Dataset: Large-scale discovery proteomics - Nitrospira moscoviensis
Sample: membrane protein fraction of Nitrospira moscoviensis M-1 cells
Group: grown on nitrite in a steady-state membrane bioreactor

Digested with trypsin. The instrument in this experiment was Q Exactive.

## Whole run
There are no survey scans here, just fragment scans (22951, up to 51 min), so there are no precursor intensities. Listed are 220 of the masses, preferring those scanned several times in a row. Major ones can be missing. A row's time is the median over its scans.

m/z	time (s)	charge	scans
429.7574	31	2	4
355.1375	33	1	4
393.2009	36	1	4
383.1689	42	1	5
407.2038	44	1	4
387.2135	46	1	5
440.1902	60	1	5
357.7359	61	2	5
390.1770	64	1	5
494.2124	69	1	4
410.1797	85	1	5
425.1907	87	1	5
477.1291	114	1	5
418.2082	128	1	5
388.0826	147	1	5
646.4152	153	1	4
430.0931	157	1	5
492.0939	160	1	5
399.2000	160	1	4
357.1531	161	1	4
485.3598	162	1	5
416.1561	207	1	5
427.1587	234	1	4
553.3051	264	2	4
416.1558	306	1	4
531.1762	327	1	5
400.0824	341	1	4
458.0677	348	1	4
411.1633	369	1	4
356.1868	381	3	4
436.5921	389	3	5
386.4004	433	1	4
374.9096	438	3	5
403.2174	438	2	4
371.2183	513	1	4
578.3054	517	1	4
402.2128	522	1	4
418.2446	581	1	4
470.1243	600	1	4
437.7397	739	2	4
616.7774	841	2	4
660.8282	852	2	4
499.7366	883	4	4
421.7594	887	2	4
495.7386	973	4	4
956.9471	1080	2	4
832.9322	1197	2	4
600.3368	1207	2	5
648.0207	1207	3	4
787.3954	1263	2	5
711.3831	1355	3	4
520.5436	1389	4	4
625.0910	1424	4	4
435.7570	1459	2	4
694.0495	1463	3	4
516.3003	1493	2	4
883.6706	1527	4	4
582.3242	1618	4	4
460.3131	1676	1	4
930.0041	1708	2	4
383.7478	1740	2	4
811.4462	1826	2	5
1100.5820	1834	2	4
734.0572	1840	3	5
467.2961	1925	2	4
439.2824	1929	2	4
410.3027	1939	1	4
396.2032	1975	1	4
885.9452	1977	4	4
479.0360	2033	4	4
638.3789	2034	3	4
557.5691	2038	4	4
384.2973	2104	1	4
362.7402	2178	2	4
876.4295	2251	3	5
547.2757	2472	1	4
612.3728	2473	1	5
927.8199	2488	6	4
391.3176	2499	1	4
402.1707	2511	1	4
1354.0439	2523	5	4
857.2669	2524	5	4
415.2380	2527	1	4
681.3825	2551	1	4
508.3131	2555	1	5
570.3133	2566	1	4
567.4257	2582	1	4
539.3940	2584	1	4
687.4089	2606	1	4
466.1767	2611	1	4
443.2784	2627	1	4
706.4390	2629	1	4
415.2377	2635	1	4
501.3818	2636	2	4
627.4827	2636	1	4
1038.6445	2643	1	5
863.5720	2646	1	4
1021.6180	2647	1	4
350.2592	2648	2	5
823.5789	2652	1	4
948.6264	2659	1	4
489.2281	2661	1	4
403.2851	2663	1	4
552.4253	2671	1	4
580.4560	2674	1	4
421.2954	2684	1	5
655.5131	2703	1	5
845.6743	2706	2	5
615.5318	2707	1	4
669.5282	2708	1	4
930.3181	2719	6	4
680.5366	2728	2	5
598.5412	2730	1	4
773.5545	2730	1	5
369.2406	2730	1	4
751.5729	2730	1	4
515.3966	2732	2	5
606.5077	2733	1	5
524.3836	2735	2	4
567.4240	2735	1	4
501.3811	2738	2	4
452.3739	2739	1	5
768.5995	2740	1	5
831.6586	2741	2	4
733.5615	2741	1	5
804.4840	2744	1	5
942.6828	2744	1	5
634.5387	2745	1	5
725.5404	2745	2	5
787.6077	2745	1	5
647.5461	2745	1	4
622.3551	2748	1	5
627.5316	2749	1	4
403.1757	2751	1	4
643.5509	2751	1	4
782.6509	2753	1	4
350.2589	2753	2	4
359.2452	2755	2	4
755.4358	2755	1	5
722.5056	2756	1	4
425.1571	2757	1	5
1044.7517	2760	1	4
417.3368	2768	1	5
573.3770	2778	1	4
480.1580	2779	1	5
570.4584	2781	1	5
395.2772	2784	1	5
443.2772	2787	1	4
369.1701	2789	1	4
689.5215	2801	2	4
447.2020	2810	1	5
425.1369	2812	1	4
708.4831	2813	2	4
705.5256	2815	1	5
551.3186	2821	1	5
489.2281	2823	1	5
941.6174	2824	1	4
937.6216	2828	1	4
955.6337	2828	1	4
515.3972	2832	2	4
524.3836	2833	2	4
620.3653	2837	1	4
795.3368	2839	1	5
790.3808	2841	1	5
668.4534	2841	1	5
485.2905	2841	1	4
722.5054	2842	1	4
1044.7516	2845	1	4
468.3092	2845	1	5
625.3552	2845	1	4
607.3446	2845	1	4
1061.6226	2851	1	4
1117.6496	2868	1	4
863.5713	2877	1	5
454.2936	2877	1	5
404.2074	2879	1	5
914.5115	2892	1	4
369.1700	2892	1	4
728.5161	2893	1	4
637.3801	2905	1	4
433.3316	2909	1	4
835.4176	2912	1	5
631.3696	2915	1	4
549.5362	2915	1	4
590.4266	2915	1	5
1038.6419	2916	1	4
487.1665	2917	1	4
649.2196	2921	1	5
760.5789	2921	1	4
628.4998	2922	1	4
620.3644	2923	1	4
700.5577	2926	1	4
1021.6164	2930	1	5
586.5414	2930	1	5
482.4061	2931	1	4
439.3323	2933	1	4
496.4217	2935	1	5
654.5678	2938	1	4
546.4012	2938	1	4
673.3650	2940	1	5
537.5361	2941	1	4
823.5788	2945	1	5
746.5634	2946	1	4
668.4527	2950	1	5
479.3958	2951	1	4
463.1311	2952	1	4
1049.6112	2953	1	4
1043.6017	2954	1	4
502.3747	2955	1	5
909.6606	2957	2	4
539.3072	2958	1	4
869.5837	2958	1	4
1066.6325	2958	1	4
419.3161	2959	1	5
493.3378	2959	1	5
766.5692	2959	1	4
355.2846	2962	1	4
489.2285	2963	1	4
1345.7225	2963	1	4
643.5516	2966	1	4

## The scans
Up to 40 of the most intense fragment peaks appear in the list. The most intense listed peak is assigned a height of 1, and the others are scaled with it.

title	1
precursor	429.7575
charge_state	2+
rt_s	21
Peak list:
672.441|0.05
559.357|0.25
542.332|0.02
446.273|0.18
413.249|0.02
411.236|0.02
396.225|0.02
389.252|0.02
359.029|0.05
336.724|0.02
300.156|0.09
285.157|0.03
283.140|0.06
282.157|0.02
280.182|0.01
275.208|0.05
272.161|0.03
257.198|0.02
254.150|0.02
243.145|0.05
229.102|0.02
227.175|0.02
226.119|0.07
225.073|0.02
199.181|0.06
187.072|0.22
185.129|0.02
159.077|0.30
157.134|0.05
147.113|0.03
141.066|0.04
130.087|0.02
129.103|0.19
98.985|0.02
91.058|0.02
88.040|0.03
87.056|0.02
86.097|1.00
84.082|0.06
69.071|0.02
Potential peptides:
#1 DAILGNKK: 99%
Protein: Viral histone-like protein (hupB, A0A0K2GIF8)
Assignments: imm(K-17) 84.082, imm(L/I) 86.097, imm(N) 87.056, a1 88.040, y1-18 129.103, y1-17 130.087, y1 147.113, AI-28 internal 157.134, a2 159.077, AI internal 185.129, b2 187.072, IL-28 internal 199.181, IL internal 227.175, NK internal 243.145, y2-18 257.198, a3 272.161, y2 275.208, y5^2 280.182, LGN internal 285.157, b3 300.156, y6^2 336.724, y3 389.252, LGNK internal 413.249, y4 446.273, y5-17 542.332, y5 559.357, y6 672.441

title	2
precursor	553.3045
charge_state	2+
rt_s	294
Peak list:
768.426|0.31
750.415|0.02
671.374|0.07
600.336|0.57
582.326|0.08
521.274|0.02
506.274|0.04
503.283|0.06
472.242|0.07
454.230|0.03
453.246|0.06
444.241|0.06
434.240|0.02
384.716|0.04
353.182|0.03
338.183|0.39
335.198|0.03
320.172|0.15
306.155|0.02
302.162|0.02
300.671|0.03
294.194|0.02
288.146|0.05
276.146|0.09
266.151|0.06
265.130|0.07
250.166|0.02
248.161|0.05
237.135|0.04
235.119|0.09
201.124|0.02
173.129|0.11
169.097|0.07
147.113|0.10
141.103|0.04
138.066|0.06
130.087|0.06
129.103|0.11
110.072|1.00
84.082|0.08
Potential peptides:
#1 TVHPAPPASTK: 99%
Protein: Putative monohem cytochrome c (NITMOv2_3641, A0A0K2GGE8)
Assignments: imm(K-17) 84.082, imm(H) 110.072, y1-18 129.103, y1-17 130.087, PA-28 internal 141.103, y1 147.113, PA internal 169.097, a2 173.129, b2 201.124, HP internal 235.119, VH internal 237.135, y2 248.161, PAP internal 266.151, y6^2 300.671, HPA internal 306.155, b3-18 320.172, b3 338.183, PPAS internal 353.182, y8^2 384.716, PAPPA internal 434.240, y9-18^2 444.241, y9^2 453.246, PPAST internal 454.230, y5 503.283, b5 506.274, PAPPAS internal 521.274, y6-18 582.326, y6 600.336, y7 671.374, y8-18 750.415, y8 768.426

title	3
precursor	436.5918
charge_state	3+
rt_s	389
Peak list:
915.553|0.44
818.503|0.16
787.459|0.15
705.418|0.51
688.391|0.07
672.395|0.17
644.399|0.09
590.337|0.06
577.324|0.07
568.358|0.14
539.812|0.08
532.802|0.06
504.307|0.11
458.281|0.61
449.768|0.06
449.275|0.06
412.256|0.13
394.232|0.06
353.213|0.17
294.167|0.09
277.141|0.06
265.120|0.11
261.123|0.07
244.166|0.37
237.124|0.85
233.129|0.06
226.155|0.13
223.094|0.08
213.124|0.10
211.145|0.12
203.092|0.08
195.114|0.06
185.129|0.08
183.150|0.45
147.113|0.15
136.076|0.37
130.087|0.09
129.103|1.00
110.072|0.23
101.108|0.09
Potential peptides:
#1 KTYPIHRPAPK: 99%
Protein: ATP synthase subunit beta (atpD, A0A0K2G7Z8)
Assignments: a1 101.108, imm(H) 110.072, y1-18 129.103, y1-17 130.087, imm(Y) 136.076, y1 147.113, PI-28 internal 183.150, PI internal 211.145, b2-17 213.124, y2-18 226.155, YP-28 internal 233.129, b4-17^2 237.124, y2 244.166, YP internal 261.123, TY internal 265.120, HR internal 294.167, y6^2 353.213, y4 412.256, y8-17^2 449.768, y8^2 458.281, PIHR internal 504.307, b9^2 532.802, y9^2 539.812, y5 568.358, y10^2 590.337, PIHRPA internal 672.395, y6-17 688.391, y6 705.418, y7 818.503, y8 915.553

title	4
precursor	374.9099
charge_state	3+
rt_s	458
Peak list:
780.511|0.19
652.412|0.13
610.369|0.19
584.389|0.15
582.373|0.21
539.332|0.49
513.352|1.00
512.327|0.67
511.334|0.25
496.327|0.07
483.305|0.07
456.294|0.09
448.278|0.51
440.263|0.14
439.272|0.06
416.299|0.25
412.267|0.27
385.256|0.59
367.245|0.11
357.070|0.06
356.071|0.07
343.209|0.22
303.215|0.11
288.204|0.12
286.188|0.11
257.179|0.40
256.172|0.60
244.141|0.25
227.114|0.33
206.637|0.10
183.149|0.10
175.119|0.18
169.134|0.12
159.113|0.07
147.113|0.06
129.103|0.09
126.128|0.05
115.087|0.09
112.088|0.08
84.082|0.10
Potential peptides:
#1 VSRPVAPIRK: 99%
Protein: Uncharacterized protein (NITMOv2_1336, A0A0K2GA63)
Assignments: imm(K-17) 84.082, imm(R-17) 112.088, y1-18 129.103, y1 147.113, a2 159.113, SR internal 244.141, y4^2 257.179, y2-17 286.188, y2 303.215, b3 343.209, PIR internal 367.245, a4 412.267, y3 416.299, b4 440.263, y4-17 496.327, a5 511.334, y9^2 512.327, y4 513.352, b5 539.332, a6 582.373, y5 584.389, b6 610.369, y7 780.511

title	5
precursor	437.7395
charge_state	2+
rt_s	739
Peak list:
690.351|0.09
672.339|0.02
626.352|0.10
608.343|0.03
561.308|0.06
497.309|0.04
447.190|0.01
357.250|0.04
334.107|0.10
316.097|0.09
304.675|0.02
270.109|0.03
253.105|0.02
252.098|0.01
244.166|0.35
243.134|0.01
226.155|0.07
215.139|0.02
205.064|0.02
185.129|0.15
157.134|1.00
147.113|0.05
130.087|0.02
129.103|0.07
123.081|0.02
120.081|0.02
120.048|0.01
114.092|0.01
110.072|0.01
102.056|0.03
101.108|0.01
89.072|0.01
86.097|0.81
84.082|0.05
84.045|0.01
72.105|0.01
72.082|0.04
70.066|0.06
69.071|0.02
Potential peptides:
#1 AIEGM[Oxidation]LPK: 99%
Protein: Large ribosomal subunit protein uL13 (rplM, A0A0K2GC42)
Assignments: imm(P) 70.066, imm(E-18) 84.045, imm(K-17) 84.082, imm(L/I) 86.097, imm(K) 101.108, imm(E) 102.056, y1-18 129.103, y1-17 130.087, y1 147.113, a2 157.134, b2 185.129, GM[Oxidation] internal 205.064, IE-28 internal 215.139, y2-18 226.155, IE internal 243.134, y2 244.166, EGM[Oxidation]-18 internal 316.097, EGM[Oxidation] internal 334.107, y3 357.250, IEGM[Oxidation] internal 447.190, y5-64 497.309, y5 561.308, y6-64 626.352, y6-18 672.339, y6 690.351

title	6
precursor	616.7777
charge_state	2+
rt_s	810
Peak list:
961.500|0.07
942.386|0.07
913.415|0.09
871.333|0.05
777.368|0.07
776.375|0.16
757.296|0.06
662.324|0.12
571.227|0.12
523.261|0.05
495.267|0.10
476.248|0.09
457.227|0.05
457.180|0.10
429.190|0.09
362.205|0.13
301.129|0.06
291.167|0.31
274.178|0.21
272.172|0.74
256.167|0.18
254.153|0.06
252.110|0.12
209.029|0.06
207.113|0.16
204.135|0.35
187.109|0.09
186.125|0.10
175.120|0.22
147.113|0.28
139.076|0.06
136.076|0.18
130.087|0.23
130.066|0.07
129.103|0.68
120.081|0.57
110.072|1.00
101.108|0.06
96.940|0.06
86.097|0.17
Potential peptides:
#1 DGFHNWNASGK: 99%
Protein: Putative Vitamin B12 transporter BtuB (NITMOv2_1830, A0A0K2GBC1)
Assignments: imm(K) 101.108, imm(H) 110.072, imm(F) 120.081, y1-18 129.103, y1-17 130.087, y1 147.113, y2-18 186.125, y2-17 187.109, y2 204.135, HN internal 252.110, y3 291.167, NW internal 301.129, y4 362.205, a4 429.190, b4 457.180, y5 476.248, b5 571.227, y6 662.324, b6 757.296, y7 776.375, y8 913.415, b8 942.386

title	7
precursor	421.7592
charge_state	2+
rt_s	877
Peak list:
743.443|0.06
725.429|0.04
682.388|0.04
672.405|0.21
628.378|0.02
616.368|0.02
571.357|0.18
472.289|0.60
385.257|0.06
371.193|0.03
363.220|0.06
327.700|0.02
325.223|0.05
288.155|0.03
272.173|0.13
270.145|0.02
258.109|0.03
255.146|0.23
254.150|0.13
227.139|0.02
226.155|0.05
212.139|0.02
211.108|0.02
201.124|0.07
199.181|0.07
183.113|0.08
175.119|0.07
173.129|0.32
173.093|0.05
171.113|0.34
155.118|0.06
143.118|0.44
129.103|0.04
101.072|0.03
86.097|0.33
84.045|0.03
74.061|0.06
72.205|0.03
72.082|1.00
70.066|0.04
Potential peptides:
#1 VATVSLPR: 99%
Protein: Trypsin (P00761, Sus scrofa), a common contaminant
Assignments: imm(P) 70.066, imm(V) 72.082, imm(T) 74.061, imm(L/I) 86.097, a2 143.118, b2 171.113, AT internal 173.093, TV-28 internal 173.129, y1 175.119, TV-18 internal 183.113, TV internal 201.124, b3-18 254.150, y2-17 255.146, TVS-18 internal 270.145, y2 272.173, TVS internal 288.155, y6-18^2 327.700, y7-18^2 363.220, y3 385.257, y4 472.289, y5 571.357, y6 672.405, y7-18 725.429, y7 743.443

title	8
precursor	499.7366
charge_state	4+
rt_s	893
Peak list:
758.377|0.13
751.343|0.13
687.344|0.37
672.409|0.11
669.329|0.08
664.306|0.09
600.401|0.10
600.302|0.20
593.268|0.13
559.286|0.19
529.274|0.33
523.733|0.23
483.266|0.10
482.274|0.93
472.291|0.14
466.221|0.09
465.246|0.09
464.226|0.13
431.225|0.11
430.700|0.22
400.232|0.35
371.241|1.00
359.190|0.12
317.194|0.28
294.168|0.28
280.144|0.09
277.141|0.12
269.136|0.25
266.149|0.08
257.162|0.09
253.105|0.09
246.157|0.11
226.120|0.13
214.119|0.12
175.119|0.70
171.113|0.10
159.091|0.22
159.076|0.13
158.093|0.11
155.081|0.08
Potential peptides:
#1 HRHQWDADKASAEM[Oxidation]AAR: 99%
Protein: Putative Outer membrane protein, OmpA/MotB family (NITMOv2_0198, A0A0K2G6R5)
Assignments: y1-17 158.093, imm(W) 159.091, y1 175.119, y2 246.157, b2-17 277.141, b4^2 280.144, b2 294.168, y3 317.194, y4-64 400.232, b6^2 430.700, b3 431.225, y4 464.226, b7^2 466.221, b8^2 523.733, y5-64 529.274, b4 559.286, y5 593.268, y6 664.306, y7-64 687.344, y7 751.343, y8-64 758.377

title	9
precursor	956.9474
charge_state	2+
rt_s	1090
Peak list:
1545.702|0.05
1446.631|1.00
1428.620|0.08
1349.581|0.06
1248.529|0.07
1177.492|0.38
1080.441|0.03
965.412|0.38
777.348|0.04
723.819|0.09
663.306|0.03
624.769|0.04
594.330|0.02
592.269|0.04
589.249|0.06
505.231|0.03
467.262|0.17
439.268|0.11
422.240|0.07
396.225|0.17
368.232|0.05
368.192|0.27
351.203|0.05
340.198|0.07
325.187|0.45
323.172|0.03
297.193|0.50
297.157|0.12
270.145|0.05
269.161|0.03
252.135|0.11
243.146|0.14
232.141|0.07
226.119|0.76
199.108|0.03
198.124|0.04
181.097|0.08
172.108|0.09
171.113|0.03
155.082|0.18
Potential peptides:
#1 AAPGAVPTAPDGMNASGSEGR: 99%
Protein: Peptidoglycan-associated protein (pal, A0A0K2GHI3)
Assignments: PG internal 155.082, AV internal 171.113, PT-18 internal 181.097, PT internal 199.108, APG internal 226.119, y2 232.141, PTA-18 internal 252.135, a4 269.161, PTA internal 270.145, b4 297.157, PGAV internal 325.187, a5 340.198, b5 368.192, PGAVP internal 422.240, a6 439.268, b6 467.262, y12^2 589.249, y6 592.269, y13^2 624.769, y7 663.306, y15^2 723.819, y8 777.348, y10 965.412, y11 1080.441, y12 1177.492, y13 1248.529, y14 1349.581, y15-18 1428.620, y15 1446.631, y16 1545.702

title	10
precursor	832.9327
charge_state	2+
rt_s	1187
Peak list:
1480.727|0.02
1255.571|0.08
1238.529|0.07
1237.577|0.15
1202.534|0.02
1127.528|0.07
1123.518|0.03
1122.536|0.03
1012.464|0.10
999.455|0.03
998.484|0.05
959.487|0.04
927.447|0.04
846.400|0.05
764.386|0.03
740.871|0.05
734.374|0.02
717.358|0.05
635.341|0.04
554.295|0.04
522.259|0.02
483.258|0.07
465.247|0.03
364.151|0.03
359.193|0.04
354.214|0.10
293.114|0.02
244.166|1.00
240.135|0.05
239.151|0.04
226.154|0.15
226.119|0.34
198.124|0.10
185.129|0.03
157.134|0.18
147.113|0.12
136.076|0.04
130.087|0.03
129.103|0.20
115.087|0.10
Potential peptides:
#1 AIPQKEAYELYDPK: 99%
Protein: Alginate export domain-containing protein (NITMOv2_4425, A0A0K2GIM6)
Assignments: y1-18 129.103, y1-17 130.087, imm(Y) 136.076, y1 147.113, a2 157.134, b2 185.129, PQ-28 internal 198.124, PQ internal 226.119, y2-18 226.154, y2 244.166, YE internal 293.114, PQK internal 354.214, y3 359.193, EAY internal 364.151, PQKE internal 483.258, y4 522.259, PQKEA internal 554.295, y5 635.341, PQKEAY internal 717.358, y12^2 740.871, y6 764.386, y7 927.447, y8 998.484, y9 1127.528, y12 1480.727

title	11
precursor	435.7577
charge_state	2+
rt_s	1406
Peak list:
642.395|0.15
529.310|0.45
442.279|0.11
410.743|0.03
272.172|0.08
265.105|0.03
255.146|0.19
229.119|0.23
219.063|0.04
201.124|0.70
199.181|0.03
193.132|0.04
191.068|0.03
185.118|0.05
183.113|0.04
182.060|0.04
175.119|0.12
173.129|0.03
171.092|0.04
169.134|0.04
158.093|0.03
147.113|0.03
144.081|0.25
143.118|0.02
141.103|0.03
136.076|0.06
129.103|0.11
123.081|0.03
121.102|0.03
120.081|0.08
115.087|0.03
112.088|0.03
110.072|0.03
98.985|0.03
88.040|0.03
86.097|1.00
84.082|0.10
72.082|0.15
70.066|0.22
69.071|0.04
Potential peptides:
#1 DLISGIPR: 99%
Protein: Cell shape-determining protein MreB (mreB, A0A0K2G8L5)
Assignments: imm(P) 70.066, imm(L/I) 86.097, a1 88.040, imm(R-17) 112.088, y1-17 158.093, y1 175.119, a2 201.124, b2 229.119, y2-17 255.146, y2 272.172, y4 442.279, y5 529.310, y6 642.395

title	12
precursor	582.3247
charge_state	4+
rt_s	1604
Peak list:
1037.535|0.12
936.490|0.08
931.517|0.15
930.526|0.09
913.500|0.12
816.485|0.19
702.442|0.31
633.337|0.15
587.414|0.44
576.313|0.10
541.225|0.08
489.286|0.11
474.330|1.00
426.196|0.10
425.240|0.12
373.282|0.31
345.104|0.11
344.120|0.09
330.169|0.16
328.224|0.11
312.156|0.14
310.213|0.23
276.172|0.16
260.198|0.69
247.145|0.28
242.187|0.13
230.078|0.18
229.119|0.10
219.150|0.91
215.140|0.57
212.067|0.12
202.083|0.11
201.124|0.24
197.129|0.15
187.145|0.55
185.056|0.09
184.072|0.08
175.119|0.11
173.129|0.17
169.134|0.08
Potential peptides:
#1 VFKNSKYN[Deamidated]SLTINNDITLLK: 50%
#2 VFKNSKYNSLTIN[Deamidated]NDITLLK: 30%
#3 VFKNSKYNSLTINNDITLLK at M+1: 10%
Protein: Chymotrypsinogen A (P00766, Bos taurus), a common contaminant
Assignments (best match): SL-28 internal 173.129, NS-18 internal 184.072, y3^2 187.145, LT-18 internal 197.129, SL internal 201.124, NS internal 202.083, LT internal 215.140, a2 219.150, DI internal 229.119, ND internal 230.078, y2-18 242.187, b2 247.145, y2 260.198, FK internal 276.172, LTI-18 internal 310.213, DIT-18 internal 312.156, LTI internal 328.224, DIT internal 330.169, NND internal 344.120, y3 373.282, b7-18^2 425.240, y4 474.330, b4 489.286, b5 576.313, y5 587.414, b11-18^2 633.337, y6 702.442, y7 816.485, y8-17 913.500, y8 930.526

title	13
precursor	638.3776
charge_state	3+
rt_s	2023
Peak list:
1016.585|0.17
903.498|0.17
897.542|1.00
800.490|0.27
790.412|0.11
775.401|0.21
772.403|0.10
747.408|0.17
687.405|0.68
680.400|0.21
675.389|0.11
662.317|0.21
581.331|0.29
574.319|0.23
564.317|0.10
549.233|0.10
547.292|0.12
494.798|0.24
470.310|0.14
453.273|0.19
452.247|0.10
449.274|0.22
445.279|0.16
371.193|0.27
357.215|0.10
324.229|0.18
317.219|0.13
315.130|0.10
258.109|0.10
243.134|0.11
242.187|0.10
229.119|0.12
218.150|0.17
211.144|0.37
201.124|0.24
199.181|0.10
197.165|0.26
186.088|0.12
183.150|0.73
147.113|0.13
Potential peptides:
#1 KISSMKDLLPILEQVAK: 99%
Protein: Chaperonin GroEL (groEL, A0A0K2G9S5)
Assignments: y1 147.113, LP-28 internal 183.150, y2-17 201.124, LP internal 211.144, y2 218.150, DL internal 229.119, b2 242.187, LE internal 243.134, EQ internal 258.109, y3 317.219, LLP internal 324.229, KDL internal 357.215, LEQ internal 371.193, y4 445.279, y8^2 449.274, PILE internal 453.273, b5 547.292, y5 574.319, PILEQ internal 581.331, b6 675.389, PILEQV internal 680.400, y6 687.405, b7-18 772.403, b7 790.412, y7 800.490, y8 897.542, b8 903.498, b9 1016.585

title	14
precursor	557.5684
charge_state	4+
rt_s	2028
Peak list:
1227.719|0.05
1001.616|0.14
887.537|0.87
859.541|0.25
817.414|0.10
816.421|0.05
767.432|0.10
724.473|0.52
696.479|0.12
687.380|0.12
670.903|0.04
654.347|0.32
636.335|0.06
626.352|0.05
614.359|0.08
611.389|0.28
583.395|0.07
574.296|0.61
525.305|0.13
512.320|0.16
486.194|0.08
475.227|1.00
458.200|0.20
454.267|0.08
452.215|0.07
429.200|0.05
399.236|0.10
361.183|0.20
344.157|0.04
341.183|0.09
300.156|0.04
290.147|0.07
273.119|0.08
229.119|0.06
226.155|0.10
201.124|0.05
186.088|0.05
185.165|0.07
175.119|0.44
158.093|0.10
Potential peptides:
#1 RIEIVLYPKDLAEIVNADR: 99%
Protein: OmpA-like domain-containing protein (NITMOv2_2507, A0A0K2GD97)
Assignments: y1-17 158.093, y1 175.119, NA internal 186.088, DL-28 internal 201.124, PK internal 226.155, DL internal 229.119, y2-17 273.119, y2 290.147, DLA internal 300.156, PKD internal 341.183, y3-17 344.157, y3 361.183, b3 399.236, DLAE internal 429.200, PKDL internal 454.267, y4-17 458.200, y4 475.227, b4 512.320, PKDLA internal 525.305, y5 574.296, a5 583.395, b5 611.389, b10^2 614.359, PKDLAE internal 654.347, b11^2 670.903, y6 687.380, a6 696.479, b6 724.473, y7 816.421, a7 859.541, b7 887.537, b10 1227.719

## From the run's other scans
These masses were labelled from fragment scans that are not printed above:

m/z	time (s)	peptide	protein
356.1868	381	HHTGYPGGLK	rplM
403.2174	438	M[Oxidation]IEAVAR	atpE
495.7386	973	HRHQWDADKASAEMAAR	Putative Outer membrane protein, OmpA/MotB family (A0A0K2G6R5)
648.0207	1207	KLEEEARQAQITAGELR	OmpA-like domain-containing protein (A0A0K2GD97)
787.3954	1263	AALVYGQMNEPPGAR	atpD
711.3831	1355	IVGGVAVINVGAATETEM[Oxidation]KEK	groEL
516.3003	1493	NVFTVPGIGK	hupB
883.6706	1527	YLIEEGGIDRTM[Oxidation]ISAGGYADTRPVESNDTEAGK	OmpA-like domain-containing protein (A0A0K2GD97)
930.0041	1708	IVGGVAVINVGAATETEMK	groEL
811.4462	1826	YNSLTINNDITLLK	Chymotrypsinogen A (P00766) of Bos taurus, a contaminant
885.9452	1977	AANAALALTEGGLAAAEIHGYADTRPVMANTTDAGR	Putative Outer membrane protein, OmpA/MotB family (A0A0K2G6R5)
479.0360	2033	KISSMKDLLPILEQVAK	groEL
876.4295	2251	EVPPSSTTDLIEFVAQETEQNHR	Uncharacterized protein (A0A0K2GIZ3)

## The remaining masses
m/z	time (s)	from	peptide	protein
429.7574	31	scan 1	DAILGNKK	hupB
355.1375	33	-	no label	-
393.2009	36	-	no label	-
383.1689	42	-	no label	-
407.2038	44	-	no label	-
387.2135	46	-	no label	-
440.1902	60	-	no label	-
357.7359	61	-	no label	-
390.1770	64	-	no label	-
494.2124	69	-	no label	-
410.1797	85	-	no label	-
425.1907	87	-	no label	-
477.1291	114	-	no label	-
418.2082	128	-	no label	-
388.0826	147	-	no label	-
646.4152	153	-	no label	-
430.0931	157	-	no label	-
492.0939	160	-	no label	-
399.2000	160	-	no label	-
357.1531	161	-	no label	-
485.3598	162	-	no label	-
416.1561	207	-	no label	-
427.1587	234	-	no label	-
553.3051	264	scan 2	TVHPAPPASTK	Putative monohem cytochrome c (A0A0K2GGE8)
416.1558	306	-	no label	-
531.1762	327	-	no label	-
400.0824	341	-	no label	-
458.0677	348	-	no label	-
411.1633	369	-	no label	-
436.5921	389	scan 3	KTYPIHRPAPK	atpD
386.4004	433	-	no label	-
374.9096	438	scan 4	VSRPVAPIRK	Uncharacterized protein (A0A0K2GA63)
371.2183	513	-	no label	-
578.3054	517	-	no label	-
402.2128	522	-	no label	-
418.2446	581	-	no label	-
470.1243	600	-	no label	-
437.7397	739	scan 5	AIEGM[Oxidation]LPK	rplM
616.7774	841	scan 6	DGFHNWNASGK	Putative Vitamin B12 transporter BtuB (A0A0K2GBC1)
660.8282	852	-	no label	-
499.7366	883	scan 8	HRHQWDADKASAEM[Oxidation]AAR	Putative Outer membrane protein, OmpA/MotB family (A0A0K2G6R5)
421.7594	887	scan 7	VATVSLPR	Trypsin (P00761) of Sus scrofa, a contaminant
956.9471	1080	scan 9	AAPGAVPTAPDGMNASGSEGR	pal
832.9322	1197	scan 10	AIPQKEAYELYDPK	Alginate export domain-containing protein (A0A0K2GIM6)
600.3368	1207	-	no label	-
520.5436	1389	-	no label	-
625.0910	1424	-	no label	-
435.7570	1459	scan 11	DLISGIPR	mreB
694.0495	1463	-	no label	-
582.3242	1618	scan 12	VFKNSKYN[Deamidated]SLTINNDITLLK (modification uncertain)	Chymotrypsinogen A (P00766) of Bos taurus, a contaminant
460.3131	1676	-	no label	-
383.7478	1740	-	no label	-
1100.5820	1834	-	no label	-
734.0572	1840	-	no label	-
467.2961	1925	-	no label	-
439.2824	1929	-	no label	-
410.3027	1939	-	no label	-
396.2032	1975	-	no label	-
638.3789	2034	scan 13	KISSMKDLLPILEQVAK	groEL
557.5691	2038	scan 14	RIEIVLYPKDLAEIVNADR	OmpA-like domain-containing protein (A0A0K2GD97)
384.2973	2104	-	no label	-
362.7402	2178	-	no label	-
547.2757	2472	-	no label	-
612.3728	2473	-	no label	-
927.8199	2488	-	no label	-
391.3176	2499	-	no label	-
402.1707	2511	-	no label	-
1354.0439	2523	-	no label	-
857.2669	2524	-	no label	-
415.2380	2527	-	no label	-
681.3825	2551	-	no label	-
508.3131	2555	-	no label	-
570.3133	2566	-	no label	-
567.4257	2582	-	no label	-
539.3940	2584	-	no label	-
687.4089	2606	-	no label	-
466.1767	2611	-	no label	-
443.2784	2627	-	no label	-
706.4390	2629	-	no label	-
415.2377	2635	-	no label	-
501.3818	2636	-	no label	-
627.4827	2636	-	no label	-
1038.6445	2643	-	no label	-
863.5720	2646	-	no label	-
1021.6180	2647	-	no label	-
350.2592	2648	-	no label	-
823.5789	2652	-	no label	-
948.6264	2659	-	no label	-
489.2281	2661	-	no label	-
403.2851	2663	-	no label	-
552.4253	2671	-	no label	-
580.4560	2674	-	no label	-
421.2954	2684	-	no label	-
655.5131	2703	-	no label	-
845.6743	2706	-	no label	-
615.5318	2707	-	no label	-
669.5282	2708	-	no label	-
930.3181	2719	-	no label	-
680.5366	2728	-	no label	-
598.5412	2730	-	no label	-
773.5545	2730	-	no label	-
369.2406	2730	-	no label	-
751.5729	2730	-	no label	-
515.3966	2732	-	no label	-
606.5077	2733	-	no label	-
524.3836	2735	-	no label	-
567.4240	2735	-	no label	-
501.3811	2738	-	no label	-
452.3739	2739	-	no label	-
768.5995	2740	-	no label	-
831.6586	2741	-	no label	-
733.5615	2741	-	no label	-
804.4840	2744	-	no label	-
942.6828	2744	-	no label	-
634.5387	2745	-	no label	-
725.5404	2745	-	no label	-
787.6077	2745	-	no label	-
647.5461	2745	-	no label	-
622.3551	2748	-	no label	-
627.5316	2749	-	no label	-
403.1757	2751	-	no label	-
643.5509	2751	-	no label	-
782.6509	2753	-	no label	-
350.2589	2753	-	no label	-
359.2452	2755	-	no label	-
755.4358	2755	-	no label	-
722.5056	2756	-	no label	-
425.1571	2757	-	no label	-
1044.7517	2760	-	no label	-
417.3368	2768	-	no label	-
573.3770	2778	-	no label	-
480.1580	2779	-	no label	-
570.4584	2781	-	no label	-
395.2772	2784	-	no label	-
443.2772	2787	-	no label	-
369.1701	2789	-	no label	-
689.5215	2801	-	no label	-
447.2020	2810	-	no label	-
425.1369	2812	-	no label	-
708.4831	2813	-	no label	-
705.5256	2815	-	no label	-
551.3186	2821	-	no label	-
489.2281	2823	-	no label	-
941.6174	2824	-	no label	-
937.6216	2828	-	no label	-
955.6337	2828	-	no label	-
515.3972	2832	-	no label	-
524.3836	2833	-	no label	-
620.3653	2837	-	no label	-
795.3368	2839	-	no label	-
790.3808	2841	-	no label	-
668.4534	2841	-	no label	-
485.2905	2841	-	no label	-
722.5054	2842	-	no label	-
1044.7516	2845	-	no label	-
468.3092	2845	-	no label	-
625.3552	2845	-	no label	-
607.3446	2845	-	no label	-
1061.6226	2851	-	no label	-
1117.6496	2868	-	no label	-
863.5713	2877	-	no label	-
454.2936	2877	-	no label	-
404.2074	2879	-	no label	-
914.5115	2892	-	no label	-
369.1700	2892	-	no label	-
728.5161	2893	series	probably a PEG-type polymer or detergent, one of a series 44.026 Da apart in neutral mass	-
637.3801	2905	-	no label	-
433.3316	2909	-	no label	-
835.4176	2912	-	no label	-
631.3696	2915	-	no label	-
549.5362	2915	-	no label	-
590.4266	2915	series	probably a PEG-type polymer or detergent, one of a series 44.026 Da apart in neutral mass	-
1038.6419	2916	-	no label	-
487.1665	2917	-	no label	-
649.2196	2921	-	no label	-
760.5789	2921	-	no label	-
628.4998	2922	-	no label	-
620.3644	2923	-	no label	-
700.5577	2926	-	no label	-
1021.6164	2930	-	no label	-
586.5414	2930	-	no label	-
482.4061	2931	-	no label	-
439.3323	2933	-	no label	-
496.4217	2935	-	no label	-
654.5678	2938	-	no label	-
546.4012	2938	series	probably a PEG-type polymer or detergent, one of a series 44.026 Da apart in neutral mass	-
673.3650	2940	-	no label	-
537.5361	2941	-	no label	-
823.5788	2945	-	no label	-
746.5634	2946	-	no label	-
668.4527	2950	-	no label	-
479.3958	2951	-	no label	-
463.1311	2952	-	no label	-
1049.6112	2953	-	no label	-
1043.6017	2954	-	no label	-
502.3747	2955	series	probably a PEG-type polymer or detergent, one of a series 44.026 Da apart in neutral mass	-
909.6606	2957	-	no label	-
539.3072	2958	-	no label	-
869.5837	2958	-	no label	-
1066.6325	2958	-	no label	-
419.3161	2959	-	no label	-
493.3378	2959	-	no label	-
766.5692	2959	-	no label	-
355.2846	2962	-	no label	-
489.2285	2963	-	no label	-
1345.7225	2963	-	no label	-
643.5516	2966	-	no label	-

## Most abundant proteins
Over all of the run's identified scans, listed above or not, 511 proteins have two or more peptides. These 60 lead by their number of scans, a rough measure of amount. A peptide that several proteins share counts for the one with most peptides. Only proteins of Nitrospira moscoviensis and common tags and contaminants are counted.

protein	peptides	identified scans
Chaperonin GroEL (groEL, A0A0K2G9S5)	104	398
OmpA-like domain-containing protein (NITMOv2_2507, A0A0K2GD97)	88	326
Putative Nitrite oxidoreductase, alpha subunit (NITMOv2_4538, A0A0K2GJY5)	120	258
Putative Outer membrane protein, OmpA/MotB family (NITMOv2_0198, A0A0K2G6R5)	59	207
Putative Vitamin B12 transporter BtuB (NITMOv2_1830, A0A0K2GBC1)	92	204
ATP synthase subunit beta (atpD, A0A0K2G7Z8)	62	160
Putative Nitrite oxidoreductase, cytochrome c containing membrane subunit (NITMOv2_3640, A0A0K2GHE3)	55	132
Peptidoglycan-associated protein (pal, A0A0K2GHI3)	40	119
Putative Nitrite oxidoreductase, beta subunit (NITMOv2_4533, A0A0K2GJX9)	53	113
Alginate export domain-containing protein (NITMOv2_4425, A0A0K2GIM6)	47	111
Glutamine synthetase (glnA, A0A0K2G9R8)	45	103
Viral histone-like protein (hupB, A0A0K2GIF8)	26	89
Plastocyanin-like domain-containing protein (NITMOv2_3660, A0A0K2GHG0)	54	85
Large ribosomal subunit protein uL13 (rplM, A0A0K2GC42)	32	84
Multifunctional fusion protein (rplJL, A0A0K2G9H7)	38	69
ATP synthase subunit alpha (atpA, A0A0K2G725)	29	67
DNA-directed RNA polymerase subunit beta (rpoB, A0A0K2GAJ6)	53	66
Chymotrypsinogen A (P00766, Bos taurus), a common contaminant	18	62
Transporter (NITMOv2_1616, A0A0K2GAS0)	29	57
Isocitrate dehydrogenase [NADP] (idh, A0A0K2G8E9)	38	55
Large ribosomal subunit protein uL5 (rplE, A0A0K2G9J7)	23	55
DNA-directed RNA polymerase subunit beta' (rpoC, A0A0K2G9J9)	41	54
ATP citrate lyase, alpha subunit (aclA, A0A0K2G940)	31	48
Chaperone protein DnaK (dnaK, A0A0K2GDF1)	32	45
Large ribosomal subunit protein bL9 (rplI, A0A0K2G6G8)	18	44
Large ribosomal subunit protein uL6 (rplF, A0A0K2G9V7)	24	42
Uncharacterized protein (NITMOv2_4475, A0A0K2GIZ3)	17	41
DNA-directed RNA polymerase subunit alpha (rpoA, A0A0K2G9L2)	24	40
Glutamate-1-semialdehyde 2,1-aminomutase (hemL, A0A0K2GJ57)	23	40
Putative dihem cytochrome c (NITMOv2_3642, A0A0K2GGR8)	19	40
Large ribosomal subunit protein uL1 (rplA, A0A0K2G9K8)	18	40
TonB-dependent receptor (NITMOv2_1614, A0A0K2GAR6)	30	39
Multidrug efflux system protein (NITMOv2_0025, A0A0K2G6J6)	28	39
Large ribosomal subunit protein uL4 (rplD, A0A0K2G9L7)	23	39
Large ribosomal subunit protein uL3 (rplC, A0A0K2G9U3)	23	38
Putative monohem cytochrome c (NITMOv2_3641, A0A0K2GGE8)	14	38
Large ribosomal subunit protein uL23 (rplW, A0A0K2G9I7)	21	37
Large ribosomal subunit protein bL25 (rplY, A0A0K2G7Z5)	15	36
Putative NHL repeat protein (NITMOv2_1342, A0A0K2G9Z7)	26	35
OmpA-like domain-containing protein (NITMOv2_0169, A0A0K2G6X2)	26	35
LysM domain-containing protein (NITMOv2_2298, A0A0K2GCW8)	19	34
ATP-citrate lyase, beta subunit (aclB, A0A0K2G827)	21	32
Uncharacterized protein (NITMOv2_0954, A0A0K2G8V4)	16	32
Trypsin (P00761, Sus scrofa), a common contaminant	6	32
Putative TonB-dependent receptor (NITMOv2_0554, A0A0K2G7T3)	23	31
DUF4398 domain-containing protein (NITMOv2_0279, A0A0K2G6Y9)	16	31
Uncharacterized protein (NITMOv2_4476, A0A0K2GIT2)	12	31
Small ribosomal subunit protein uS8 (rpsH, A0A0K2G9M0)	12	31
RND efflux system, membrane fusion protein (NITMOv2_0024, A0A0K2G6A9)	22	30
Putative periplasmic serine endoprotease DegP-like (htrA, A0A0K2GGK4)	20	30
Elongation factor Tu (tufB, A0A0K2G9S8)	19	30
Tetracenomycin polyketide synthesis 8-O-methyl transferase TcmO (tcmO, A0A0K2GC41)	17	29
Pyruvate, phosphate dikinase (ppdK, A0A0K2GF53)	21	28
Putative Type IV pili biogenesis protein PilQ (NITMOv2_1246, A0A0K2G9X9)	16	28
Putative Nitrite oxidoreductase, membrane subunit (NITMOv2_3624, A0A0K2GGE5)	15	28
Lipoprotein (NITMOv2_3711, A0A0K2GGL1)	16	26
Putative Cytochrome c (NITMOv2_0731, A0A0K2G980)	12	26
Bacterioferritin (bfrB, A0A0K2G8K8)	12	24
HU, DNA-binding transcriptional regulator, beta subunit (hupB, A0A0K2G735)	8	24
Lipoprotein (NITMOv2_0584, A0A0K2G7W4)	12	23